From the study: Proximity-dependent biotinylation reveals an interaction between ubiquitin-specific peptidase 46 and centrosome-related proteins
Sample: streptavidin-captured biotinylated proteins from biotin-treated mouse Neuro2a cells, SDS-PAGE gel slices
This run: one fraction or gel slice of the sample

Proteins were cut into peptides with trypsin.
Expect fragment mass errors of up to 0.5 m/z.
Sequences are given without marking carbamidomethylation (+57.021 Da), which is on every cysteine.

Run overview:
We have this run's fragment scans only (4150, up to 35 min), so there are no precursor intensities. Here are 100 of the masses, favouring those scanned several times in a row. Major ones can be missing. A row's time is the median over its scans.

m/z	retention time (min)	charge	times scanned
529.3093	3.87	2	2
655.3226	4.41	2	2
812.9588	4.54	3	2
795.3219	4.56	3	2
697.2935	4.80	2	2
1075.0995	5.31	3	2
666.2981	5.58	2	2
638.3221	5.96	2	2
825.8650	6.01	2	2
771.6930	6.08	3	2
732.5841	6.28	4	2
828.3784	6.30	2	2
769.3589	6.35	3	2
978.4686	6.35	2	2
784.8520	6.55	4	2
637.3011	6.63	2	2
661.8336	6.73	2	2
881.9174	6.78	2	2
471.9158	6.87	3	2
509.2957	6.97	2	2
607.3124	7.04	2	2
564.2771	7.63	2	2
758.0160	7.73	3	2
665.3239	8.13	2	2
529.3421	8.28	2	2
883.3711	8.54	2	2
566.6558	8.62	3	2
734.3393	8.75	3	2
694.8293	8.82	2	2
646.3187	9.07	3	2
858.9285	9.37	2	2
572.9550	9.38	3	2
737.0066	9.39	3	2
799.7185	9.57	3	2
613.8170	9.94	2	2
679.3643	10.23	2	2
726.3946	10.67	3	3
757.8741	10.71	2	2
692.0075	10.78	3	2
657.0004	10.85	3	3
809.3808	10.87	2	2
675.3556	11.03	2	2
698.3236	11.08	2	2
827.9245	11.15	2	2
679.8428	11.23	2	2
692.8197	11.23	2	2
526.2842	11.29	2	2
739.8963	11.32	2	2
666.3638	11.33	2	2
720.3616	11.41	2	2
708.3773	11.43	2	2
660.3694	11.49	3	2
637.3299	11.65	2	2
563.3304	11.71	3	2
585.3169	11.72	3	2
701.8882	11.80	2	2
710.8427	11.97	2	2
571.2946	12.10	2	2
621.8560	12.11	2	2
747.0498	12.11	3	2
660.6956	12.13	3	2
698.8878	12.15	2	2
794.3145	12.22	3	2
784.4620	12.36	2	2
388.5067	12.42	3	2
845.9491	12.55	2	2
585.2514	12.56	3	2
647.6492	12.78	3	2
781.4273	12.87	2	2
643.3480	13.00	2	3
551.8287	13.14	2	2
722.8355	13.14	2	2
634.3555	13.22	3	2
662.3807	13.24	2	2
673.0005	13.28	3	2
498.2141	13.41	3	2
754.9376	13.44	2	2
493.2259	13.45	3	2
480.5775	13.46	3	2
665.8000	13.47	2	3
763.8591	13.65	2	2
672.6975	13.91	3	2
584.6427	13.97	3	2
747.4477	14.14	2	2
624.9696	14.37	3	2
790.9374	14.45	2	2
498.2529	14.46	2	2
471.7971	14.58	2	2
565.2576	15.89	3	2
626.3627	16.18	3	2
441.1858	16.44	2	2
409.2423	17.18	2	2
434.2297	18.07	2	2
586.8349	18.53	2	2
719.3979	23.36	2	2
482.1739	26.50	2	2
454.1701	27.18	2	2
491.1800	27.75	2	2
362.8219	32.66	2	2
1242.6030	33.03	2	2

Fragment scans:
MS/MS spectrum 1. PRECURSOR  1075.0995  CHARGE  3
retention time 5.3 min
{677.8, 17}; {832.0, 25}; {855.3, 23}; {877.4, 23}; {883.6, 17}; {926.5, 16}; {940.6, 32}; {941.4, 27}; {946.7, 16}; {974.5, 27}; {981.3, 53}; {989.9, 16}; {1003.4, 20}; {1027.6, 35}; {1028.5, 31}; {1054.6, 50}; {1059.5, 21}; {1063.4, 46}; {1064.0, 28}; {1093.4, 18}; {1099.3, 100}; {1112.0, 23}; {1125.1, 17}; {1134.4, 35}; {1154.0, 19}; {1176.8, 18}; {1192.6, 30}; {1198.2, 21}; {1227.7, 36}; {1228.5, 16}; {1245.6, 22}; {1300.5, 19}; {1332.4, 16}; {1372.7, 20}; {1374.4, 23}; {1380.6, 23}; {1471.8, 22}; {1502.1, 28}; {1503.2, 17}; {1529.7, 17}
Rank 1: GGSGGSHGGGSGFGGESGGSYGGGEEASGSGGGYGGGSGK, probability 0.90
Fragment matches: 1099.3 -> b27^2, 1054.6 -> y25^2, 1063.4 -> b26^2, 1227.7 -> y15, 1027.6 -> y13, 940.6 -> y12, 974.5 -> a13, 877.4 -> b22^2, 1245.6 -> b16, 1059.5 -> b14, 883.6 -> y11, 1228.5 -> y15 isotope, 946.7 -> y23^2

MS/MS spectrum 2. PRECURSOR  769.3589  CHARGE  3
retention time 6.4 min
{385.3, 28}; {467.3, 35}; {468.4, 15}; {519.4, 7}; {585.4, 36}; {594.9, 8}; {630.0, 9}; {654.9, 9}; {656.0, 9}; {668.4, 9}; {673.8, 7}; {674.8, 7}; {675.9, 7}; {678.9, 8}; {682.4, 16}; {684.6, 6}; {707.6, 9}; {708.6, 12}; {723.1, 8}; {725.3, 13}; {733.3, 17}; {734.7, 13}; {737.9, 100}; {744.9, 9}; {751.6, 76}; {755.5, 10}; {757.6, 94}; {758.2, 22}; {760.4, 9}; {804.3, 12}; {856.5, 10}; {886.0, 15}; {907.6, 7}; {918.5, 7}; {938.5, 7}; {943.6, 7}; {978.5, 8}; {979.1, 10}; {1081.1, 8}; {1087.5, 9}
Rank 1: ISGSTEQTNVTTGSSSSYSVGEK, probability 0.90
Fragment matches: 751.6 -> y15^2, 385.3 -> y7^2, 682.4 -> y6, 804.3 -> b8, 856.5 -> y8, 760.4 -> b16-18^2, 630.0 -> b13-18^2, 1087.5 -> y11, 594.9 -> y12^2, 978.5 -> b20-18^2, 519.4 -> y5, 943.6 -> y9, 918.5 -> b9

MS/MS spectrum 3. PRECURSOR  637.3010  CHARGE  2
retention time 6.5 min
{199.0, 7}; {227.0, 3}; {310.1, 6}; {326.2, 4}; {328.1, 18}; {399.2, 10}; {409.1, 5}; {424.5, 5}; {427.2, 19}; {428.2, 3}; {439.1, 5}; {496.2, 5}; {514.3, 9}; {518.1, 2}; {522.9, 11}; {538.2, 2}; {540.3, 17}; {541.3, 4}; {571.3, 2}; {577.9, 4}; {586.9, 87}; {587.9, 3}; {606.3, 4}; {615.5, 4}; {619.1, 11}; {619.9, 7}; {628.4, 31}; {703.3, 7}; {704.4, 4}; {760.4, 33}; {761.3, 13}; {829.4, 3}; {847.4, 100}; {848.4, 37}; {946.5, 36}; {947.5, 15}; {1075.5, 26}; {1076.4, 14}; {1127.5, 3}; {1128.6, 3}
Rank 1: TPEVSGYTYEK, probability 0.99
Fragment matches: 847.4 -> y7, 586.9 -> y10^2, 848.4 -> y7 isotope, 946.5 -> y8, 760.4 -> y6, 628.4 -> prec-18^2, 1075.5 -> y9, 427.2 -> b4, 328.1 -> b3, 540.3 -> y4, 947.5 -> y8 isotope, 1076.4 -> y9 isotope, 761.3 -> y6 isotope, 399.2 -> a4, 514.3 -> b5, 199.0 -> b2, 703.3 -> y5, 310.1 -> b3-18, 409.1 -> b4-18, 439.1 -> y3, 496.2 -> b5-18, 704.4 -> y5 isotope, 541.3 -> y4 isotope, 1127.5 -> b10, 829.4 -> y7-18, 1128.6 -> b10 isotope, 428.2 -> b4 isotope, 571.3 -> b6, 538.2 -> y9^2

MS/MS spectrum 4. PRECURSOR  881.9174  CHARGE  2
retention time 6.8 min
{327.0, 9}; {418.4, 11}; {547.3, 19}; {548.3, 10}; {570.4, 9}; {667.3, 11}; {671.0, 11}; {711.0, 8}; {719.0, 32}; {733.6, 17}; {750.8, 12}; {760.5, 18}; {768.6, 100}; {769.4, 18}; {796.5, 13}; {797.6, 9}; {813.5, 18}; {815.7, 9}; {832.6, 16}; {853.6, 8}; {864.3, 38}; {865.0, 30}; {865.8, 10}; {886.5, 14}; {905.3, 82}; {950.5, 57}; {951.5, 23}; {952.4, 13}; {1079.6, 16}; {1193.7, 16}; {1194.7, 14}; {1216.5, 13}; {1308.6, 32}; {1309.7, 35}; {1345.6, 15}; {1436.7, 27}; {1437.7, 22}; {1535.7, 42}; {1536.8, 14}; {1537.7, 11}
Rank 1: VQVQDNEGCSVEATVK, probability 0.99
Fragment matches: 768.6 -> y14^2, 950.5 -> y9, 1535.7 -> y14, 1308.6 -> y12, 719.0 -> y13^2, 1436.7 -> y13, 951.5 -> y9 isotope, 1437.7 -> y13 isotope, 547.3 -> y5, 813.5 -> b7, 733.6 -> y7, 1193.7 -> y11, 1079.6 -> y10, 832.6 -> y15^2, 1345.6 -> b12, 1536.8 -> y14 isotope, 1194.7 -> y11 isotope, 796.5 -> b7-17, 1216.5 -> b11, 667.3 -> b6-17, 418.4 -> y4, 327.0 -> b3, 570.4 -> b5

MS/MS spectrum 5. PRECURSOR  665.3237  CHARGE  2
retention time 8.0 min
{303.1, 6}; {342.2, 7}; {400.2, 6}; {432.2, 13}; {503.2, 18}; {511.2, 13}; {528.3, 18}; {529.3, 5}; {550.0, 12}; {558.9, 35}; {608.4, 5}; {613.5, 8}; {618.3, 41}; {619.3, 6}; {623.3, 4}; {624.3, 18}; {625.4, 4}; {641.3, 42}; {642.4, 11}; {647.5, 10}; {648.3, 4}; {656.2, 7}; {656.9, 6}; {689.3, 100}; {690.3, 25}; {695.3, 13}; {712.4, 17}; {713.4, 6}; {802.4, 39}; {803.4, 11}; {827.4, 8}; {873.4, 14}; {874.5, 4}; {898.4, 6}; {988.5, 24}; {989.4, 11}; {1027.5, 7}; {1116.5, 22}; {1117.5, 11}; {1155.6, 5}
Rank 1: NVQDAIADAEQR, probability 0.99
Fragment matches: 689.3 -> y6, 641.3 -> b6, 618.3 -> y5, 802.4 -> y7, 558.9 -> y10^2, 690.3 -> y6 isotope, 988.5 -> y9, 1116.5 -> y10, 528.3 -> b5, 624.3 -> b6-17, 503.2 -> y4, 712.4 -> b7, 873.4 -> y8, 432.2 -> y3, 511.2 -> b5-17, 695.3 -> b7-17, 550.0 -> y10-18^2, 1117.5 -> y10 isotope, 803.4 -> y7 isotope, 642.4 -> b6 isotope, 989.4 -> y9 isotope, 827.4 -> b8, 1027.5 -> b10, 656.2 -> prec-18^2, 342.2 -> b3, 898.4 -> b9, 619.3 -> y5 isotope, 713.4 -> b7 isotope, 303.1 -> y2, 529.3 -> b5 isotope, 608.4 -> y11^2, 1155.6 -> b11, 623.3 -> b6-18, 625.4 -> b6-17 isotope, 874.5 -> y8 isotope

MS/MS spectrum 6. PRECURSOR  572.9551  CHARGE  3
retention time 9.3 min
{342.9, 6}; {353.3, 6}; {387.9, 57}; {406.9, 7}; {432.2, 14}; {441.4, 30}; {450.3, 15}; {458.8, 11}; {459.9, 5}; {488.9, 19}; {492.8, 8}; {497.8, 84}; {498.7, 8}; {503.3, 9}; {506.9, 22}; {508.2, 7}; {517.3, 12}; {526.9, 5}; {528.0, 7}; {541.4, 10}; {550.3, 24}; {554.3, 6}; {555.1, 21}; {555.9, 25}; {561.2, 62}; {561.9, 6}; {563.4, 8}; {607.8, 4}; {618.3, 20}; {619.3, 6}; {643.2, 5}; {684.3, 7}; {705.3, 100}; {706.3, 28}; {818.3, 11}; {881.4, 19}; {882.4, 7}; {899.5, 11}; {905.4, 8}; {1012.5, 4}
Rank 1: QISNLQQSISDAEQR, probability 0.99
Fragment matches: 705.3 -> y6, 497.8 -> b9-18^2, 441.4 -> b8-18^2, 706.3 -> y6 isotope, 550.3 -> b10^2, 506.9 -> b9^2, 618.3 -> y5, 881.4 -> b8-18, 450.3 -> b8^2, 432.2 -> y3, 517.3 -> y9^2, 899.5 -> b8, 818.3 -> y7, 541.4 -> b10-18^2, 503.3 -> y4, 905.4 -> y8, 684.3 -> b6, 406.9 -> b7^2, 619.3 -> y5 isotope, 353.3 -> y6^2, 643.2 -> b12^2, 1012.5 -> b9, 607.8 -> b11^2

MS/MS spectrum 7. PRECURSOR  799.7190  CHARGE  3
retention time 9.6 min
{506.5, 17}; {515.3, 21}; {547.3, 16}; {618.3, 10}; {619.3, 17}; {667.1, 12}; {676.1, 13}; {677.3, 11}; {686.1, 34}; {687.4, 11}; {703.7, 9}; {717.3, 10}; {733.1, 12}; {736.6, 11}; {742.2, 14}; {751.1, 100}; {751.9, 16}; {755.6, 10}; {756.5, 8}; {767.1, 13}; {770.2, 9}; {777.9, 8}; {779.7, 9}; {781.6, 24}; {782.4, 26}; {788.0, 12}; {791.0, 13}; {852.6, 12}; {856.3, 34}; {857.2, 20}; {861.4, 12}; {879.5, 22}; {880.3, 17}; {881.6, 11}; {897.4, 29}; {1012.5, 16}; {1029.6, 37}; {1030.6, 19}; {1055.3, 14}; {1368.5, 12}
Rank 1: ESVTDYTTPSSSLPNTVATNNAK, probability 0.60
Fragment matches: 751.1 -> y15^2, 1029.6 -> y10, 897.4 -> b8, 781.6 -> b15-18^2, 1030.6 -> y10 isotope, 619.3 -> b12-18^2, 1012.5 -> y10-17, 547.3 -> y5, 1368.5 -> b13, 677.3 -> b6-18, 618.3 -> y6, 717.3 -> y7

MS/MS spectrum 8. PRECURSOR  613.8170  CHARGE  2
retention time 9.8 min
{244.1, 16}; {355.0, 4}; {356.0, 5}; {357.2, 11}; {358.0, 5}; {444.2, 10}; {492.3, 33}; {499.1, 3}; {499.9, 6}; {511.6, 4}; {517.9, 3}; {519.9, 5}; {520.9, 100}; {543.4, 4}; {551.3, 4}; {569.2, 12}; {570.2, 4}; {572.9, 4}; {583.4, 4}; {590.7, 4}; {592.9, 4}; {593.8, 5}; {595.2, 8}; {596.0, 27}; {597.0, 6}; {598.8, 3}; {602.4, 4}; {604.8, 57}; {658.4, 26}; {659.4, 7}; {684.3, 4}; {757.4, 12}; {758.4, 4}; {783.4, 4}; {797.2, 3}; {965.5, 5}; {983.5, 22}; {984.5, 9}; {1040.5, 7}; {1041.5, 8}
Rank 1: GEGPEVDVSLPK, probability 0.99
Fragment matches: 520.9 -> y10^2, 604.8 -> prec-18^2, 492.3 -> y9^2, 658.4 -> y6, 983.5 -> y9, 244.1 -> b3 or y2, 757.4 -> y7, 569.2 -> b6, 357.2 -> y3, 444.2 -> y4, 984.5 -> y9 isotope, 1040.5 -> y10, 659.4 -> y6 isotope, 684.3 -> b7, 758.4 -> y7 isotope, 783.4 -> b8, 543.4 -> y5, 551.3 -> b6-18, 570.2 -> b6 isotope

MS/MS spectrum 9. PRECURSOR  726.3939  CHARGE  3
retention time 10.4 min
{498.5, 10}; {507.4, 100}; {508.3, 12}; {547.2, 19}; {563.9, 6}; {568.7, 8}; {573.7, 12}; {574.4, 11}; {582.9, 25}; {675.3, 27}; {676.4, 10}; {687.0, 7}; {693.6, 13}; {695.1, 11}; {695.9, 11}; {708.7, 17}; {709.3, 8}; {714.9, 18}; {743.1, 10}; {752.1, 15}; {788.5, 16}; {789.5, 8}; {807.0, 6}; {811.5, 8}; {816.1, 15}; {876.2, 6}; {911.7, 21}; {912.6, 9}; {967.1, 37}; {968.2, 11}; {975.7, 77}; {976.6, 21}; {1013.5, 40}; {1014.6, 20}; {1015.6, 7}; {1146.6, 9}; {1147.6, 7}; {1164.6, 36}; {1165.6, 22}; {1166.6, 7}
Rank 1: VQQAELHTGSLPQIQSTALR, probability 0.90
Fragment matches: 507.4 -> y9^2, 975.7 -> y18^2, 1013.5 -> y9, 1164.6 -> b11, 675.3 -> y6, 582.9 -> b11^2, 1165.6 -> b11 isotope, 911.7 -> y17^2, 1014.6 -> y9 isotope, 547.2 -> y5, 788.5 -> y7, 816.1 -> b15^2, 752.1 -> b14^2, 693.6 -> y19^3, 676.4 -> y6 isotope, 743.1 -> b14-18^2, 1146.6 -> b11-18, 811.5 -> y15^2, 789.5 -> y7 isotope, 1147.6 -> b11-18 isotope, 807.0 -> b15-18^2, 563.9 -> y10^2, 876.2 -> y16^2

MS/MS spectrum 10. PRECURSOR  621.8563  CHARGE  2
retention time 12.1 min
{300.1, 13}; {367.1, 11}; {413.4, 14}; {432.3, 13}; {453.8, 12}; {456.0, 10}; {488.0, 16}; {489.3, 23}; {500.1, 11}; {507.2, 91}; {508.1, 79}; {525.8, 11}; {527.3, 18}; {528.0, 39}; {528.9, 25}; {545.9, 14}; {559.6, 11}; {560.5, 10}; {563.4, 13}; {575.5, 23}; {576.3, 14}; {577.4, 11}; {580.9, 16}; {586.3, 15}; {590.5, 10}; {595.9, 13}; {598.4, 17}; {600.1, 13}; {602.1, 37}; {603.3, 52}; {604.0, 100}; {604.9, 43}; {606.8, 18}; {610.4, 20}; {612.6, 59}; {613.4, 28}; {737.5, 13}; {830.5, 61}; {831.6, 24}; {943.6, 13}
Rank 1: ADLINNLGTIAK, probability 0.99
Fragment matches: 830.5 -> y8, 612.6 -> prec-18^2, 831.6 -> y8 isotope, 489.3 -> y5, 527.3 -> b5, 413.4 -> b4, 943.6 -> y9, 737.5 -> b7-17, 300.1 -> b3, 432.3 -> y4

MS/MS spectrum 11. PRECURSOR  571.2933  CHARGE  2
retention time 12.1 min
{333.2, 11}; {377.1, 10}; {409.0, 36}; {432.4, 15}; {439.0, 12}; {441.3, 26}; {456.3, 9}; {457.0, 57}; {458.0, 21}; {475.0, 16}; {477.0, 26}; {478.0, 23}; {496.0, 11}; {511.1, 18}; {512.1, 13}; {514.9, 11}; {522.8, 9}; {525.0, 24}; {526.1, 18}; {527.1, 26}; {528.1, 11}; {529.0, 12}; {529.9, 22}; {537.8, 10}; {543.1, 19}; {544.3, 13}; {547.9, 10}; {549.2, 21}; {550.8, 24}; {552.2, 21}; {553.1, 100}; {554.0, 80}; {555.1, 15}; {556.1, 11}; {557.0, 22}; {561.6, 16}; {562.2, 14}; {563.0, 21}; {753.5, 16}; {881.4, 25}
Rank 1: IFQCFLSAR, probability 0.90
Fragment matches: 441.3 -> y7^2, 881.4 -> y7, 549.2 -> b4, 753.5 -> y6, 562.2 -> prec-18^2, 514.9 -> y8^2, 333.2 -> y3

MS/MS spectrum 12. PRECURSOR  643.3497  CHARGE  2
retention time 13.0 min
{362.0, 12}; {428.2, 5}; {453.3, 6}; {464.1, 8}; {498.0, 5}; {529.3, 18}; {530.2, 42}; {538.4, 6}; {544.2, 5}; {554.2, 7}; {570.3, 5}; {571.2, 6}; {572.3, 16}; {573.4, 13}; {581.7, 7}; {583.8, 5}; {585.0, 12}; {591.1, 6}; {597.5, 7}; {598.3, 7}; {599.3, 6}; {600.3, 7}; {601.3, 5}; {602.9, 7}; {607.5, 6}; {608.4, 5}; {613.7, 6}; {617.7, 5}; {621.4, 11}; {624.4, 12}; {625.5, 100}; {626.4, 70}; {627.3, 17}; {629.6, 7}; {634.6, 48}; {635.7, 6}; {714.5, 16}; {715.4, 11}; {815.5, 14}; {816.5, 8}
Rank 1: [Gln->pyro-Glu]-QVLFTPATQAAR, probability 0.90
Fragment matches: 634.6 -> prec-18^2, 529.3 -> y5-17 or y10-18^2, 572.3 -> b5, 714.5 -> y7, 815.5 -> y8, 816.5 -> y8 isotope, 600.3 -> y6-17, 453.3 -> b4-18, 428.2 -> y4-17

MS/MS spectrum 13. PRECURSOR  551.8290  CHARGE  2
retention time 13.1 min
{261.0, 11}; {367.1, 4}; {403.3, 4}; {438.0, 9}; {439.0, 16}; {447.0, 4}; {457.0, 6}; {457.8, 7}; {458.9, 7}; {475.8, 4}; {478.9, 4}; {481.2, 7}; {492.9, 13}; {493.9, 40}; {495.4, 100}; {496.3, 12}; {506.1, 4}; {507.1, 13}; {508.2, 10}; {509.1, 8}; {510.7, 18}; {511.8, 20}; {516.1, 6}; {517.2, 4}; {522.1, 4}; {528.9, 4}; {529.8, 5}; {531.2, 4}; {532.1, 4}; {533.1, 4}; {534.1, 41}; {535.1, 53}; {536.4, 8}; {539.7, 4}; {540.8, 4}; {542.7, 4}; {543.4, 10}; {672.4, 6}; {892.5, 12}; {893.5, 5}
Rank 1: LPGYAEVLLK, probability 0.90
Fragment matches: 495.4 -> y9^2, 892.5 -> y8, 438.0 -> y8-18^2, 672.4 -> y6, 893.5 -> y8 isotope, 447.0 -> y8^2, 403.3 -> a4

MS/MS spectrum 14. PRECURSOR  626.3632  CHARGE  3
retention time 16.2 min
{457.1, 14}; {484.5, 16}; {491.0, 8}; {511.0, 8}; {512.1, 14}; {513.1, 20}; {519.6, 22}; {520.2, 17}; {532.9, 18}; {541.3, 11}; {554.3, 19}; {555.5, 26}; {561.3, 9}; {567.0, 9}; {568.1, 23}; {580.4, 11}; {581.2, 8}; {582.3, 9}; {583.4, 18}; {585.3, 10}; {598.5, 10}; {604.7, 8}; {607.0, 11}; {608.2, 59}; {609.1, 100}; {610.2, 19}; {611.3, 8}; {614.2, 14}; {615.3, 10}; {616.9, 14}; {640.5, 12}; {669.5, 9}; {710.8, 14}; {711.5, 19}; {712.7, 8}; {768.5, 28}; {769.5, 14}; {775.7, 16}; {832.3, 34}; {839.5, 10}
Rank 1: DVLEPTQALAAGAVPILAK, probability 0.99
Fragment matches: 832.3 -> y17^2, 768.5 -> y8, 555.5 -> b11^2, 554.3 -> b5, 711.5 -> y7, 775.7 -> y16^2, 484.5 -> b9^2, 769.5 -> y8 isotope, 640.5 -> y6, 541.3 -> y5, 839.5 -> y9, 712.7 -> y7 isotope

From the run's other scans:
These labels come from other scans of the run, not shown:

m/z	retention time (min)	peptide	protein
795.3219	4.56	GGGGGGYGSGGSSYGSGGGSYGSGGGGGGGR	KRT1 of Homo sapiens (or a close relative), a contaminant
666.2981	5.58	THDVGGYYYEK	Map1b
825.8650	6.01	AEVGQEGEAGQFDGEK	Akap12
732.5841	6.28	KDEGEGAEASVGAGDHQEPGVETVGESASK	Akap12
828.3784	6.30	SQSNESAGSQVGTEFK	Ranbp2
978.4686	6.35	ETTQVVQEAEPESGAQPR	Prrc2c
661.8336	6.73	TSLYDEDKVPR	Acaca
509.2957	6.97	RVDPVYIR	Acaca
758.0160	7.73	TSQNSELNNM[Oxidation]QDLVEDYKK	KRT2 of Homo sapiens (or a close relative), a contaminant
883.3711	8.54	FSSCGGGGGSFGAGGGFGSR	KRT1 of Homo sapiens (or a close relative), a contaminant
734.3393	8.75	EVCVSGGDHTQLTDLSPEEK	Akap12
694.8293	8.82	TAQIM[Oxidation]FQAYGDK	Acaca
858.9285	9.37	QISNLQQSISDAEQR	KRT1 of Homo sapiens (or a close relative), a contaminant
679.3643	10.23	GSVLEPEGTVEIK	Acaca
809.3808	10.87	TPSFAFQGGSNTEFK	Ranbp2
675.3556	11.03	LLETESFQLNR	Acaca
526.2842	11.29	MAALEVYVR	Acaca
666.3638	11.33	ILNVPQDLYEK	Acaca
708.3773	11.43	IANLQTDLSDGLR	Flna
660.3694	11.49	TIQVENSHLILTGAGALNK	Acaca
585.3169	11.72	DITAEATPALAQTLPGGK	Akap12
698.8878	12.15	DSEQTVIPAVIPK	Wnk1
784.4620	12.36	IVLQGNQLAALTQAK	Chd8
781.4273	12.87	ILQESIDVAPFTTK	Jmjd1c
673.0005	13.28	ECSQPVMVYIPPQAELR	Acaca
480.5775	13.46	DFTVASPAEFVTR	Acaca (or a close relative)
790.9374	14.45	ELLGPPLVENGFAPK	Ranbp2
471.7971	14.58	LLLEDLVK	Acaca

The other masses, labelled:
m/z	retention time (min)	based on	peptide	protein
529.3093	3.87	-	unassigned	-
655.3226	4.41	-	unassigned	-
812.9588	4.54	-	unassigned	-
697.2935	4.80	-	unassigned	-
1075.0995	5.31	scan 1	GGSGGSHGGGSGFGGESGGSYGGGEEASGSGGGYGGGSGK	KRT9 of Homo sapiens (or a close relative), a contaminant
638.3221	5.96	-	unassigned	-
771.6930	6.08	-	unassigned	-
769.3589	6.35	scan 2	ISGSTEQTNVTTGSSSSYSVGEK	Alms1
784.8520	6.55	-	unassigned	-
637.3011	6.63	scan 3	TPEVSGYTYEK	Map1b
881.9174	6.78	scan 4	VQVQDNEGCSVEATVK	Flna
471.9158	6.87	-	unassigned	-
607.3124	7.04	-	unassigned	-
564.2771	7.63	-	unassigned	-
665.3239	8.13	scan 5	NVQDAIADAEQR	KRT2 of Homo sapiens (or a close relative), a contaminant
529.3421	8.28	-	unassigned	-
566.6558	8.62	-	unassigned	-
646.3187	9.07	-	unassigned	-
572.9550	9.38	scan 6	QISNLQQSISDAEQR	KRT1 of Homo sapiens (or a close relative), a contaminant
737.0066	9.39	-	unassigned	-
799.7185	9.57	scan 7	ESVTDYTTPSSSLPNTVATNNAK (uncertain)	Prrc2c, if the peptide is right
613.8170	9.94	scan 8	GEGPEVDVSLPK	Ahnak
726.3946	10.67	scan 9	VQQAELHTGSLPQIQSTALR	Acaca
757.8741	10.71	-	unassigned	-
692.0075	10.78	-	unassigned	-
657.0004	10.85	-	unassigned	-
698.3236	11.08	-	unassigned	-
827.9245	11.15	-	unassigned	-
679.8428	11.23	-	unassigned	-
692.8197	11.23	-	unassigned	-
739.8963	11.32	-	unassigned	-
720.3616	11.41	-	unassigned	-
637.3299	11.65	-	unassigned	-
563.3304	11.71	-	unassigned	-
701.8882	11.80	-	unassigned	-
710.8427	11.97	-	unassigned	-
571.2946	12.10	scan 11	IFQCFLSAR	Herc1
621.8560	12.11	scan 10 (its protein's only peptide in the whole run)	ADLINNLGTIAK	Hsp90ab1 (or a close relative) (rests on one peptide)
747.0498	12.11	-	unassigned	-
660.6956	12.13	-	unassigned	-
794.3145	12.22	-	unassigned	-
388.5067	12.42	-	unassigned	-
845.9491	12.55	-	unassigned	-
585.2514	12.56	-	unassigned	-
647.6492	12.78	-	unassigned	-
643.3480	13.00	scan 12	[Gln->pyro-Glu]-QVLFTPATQAAR	Ubr4
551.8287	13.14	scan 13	LPGYAEVLLK	Birc6
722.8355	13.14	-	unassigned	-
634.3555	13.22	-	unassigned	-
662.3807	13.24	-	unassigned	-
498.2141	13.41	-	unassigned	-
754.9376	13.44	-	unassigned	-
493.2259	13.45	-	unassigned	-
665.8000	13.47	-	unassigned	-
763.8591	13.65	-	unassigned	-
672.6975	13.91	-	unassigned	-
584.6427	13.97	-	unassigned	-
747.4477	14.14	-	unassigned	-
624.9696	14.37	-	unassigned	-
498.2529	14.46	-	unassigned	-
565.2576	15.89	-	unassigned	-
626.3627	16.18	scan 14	DVLEPTQALAAGAVPILAK	Akap12
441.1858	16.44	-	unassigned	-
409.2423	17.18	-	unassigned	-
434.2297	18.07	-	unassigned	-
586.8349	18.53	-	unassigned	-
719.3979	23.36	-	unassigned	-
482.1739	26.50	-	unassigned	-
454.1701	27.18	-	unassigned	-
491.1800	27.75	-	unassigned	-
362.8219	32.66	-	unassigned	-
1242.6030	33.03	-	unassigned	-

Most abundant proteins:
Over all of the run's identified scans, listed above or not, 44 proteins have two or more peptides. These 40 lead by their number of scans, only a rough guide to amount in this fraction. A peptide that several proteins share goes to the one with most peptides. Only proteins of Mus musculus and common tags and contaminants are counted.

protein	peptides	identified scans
Acetyl-CoA carboxylase 1 (Acaca, Q5SWU9)	88	136
Keratin, type II cytoskeletal 1 (KRT1, P04264, Homo sapiens), a common contaminant	35	58
Microtubule-associated protein 1B (Map1b, P14873)	41	46
AHNAK nucleoprotein (Ahnak, E9Q616)	40	43
A-kinase anchor protein 12 (Akap12, Q9WTQ5)	32	42
Ankyrin repeat domain-containing protein 17 (Ankrd17, Q99NH0)	33	36
Filamin-A (Flna, Q8BTM8)	31	35
Keratin, type I cytoskeletal 10 (KRT10, P13645, Homo sapiens), a common contaminant	27	35
Keratin, type II cytoskeletal 2 epidermal (KRT2, P35908, Homo sapiens), a common contaminant	23	29
E3 SUMO-protein ligase RanBP2 (Ranbp2, Q9ERU9)	25	28
HECT-type E3 ubiquitin transferase (Herc1, E9PZP8)	22	24
Cytoplasmic dynein 1 heavy chain 1 (Dync1h1, Q9JHU4)	22	23
Protein PRRC2C (Prrc2c, Q3TLH4)	21	23
Keratin, type I cytoskeletal 9 (KRT9, P35527, Homo sapiens), a common contaminant	14	23
Dual E2 ubiquitin-conjugating enzyme/E3 ubiquitin-protein ligase BIRC6 (Birc6, O88738)	19	20
Centrosome-associated protein ALMS1 (Alms1, Q8K4E0)	16	19
Trypsin (P00761, Sus scrofa), a common contaminant	5	16
E3 ubiquitin-protein ligase UBR4 (Ubr4, A2AN08)	12	13
Pericentriolar material 1 protein (Pcm1, Q9R0L6)	11	12
Chromodomain-helicase-DNA-binding protein 8 (Chd8, Q09XV5)	11	12
Pyruvate carboxylase, mitochondrial (Pc, Q05920)	10	12
Centrosomal protein of 295 kDa (Cep295, Q8BQ48)	9	10
Probable JmjC domain-containing histone demethylation protein 2C (Jmjd1c, Q69ZK6)	9	10
E3 ubiquitin-protein ligase HUWE1 (Huwe1, Q7TMY8)	9	9
Serine/threonine-protein kinase WNK1 (Wnk1, P83741)	8	8
Keratin, type II cytoskeletal 5 (KRT5, P13647, Homo sapiens), a common contaminant	7	7
Keratin, type I cytoskeletal 14 (KRT14, P02533, Homo sapiens), a common contaminant	7	7
Beta-gamma crystallin domain containing 3 (Crybg3, A0A338P6N4)	6	6
Ubiquitin carboxyl-terminal hydrolase 9X (Usp9x, P70398)	5	5
Neurobeachin (Nbea, Q9EPN1)	5	5
Utrophin (Utrn, E9Q6R7)	4	4
ALMS1, centrosome and basal body associated (Alms1, A0A1D5RMI8)	4	4
Stalled ribosome sensor GCN1 (Gcn1, E9PVA8)	3	3
Keratin, type II cytoskeletal 5 (Krt5, Q922U2), a common contaminant	3	3
Talin-1 (Tln1, P26039)	3	3
Intermembrane lipid transfer protein VPS13A (Vps13a, Q5H8C4)	3	3
Protein transport protein Sec16A (Sec16a, E9QAT4)	3	3
Transcription factor HIVEP2 (Hivep2, Q3UHF7)	3	3
480-kDa ankyrinG (Ank3, W6PPR4)	3	3
Streptavidin (P22629, Streptomyces avidinii), a common contaminant	2	3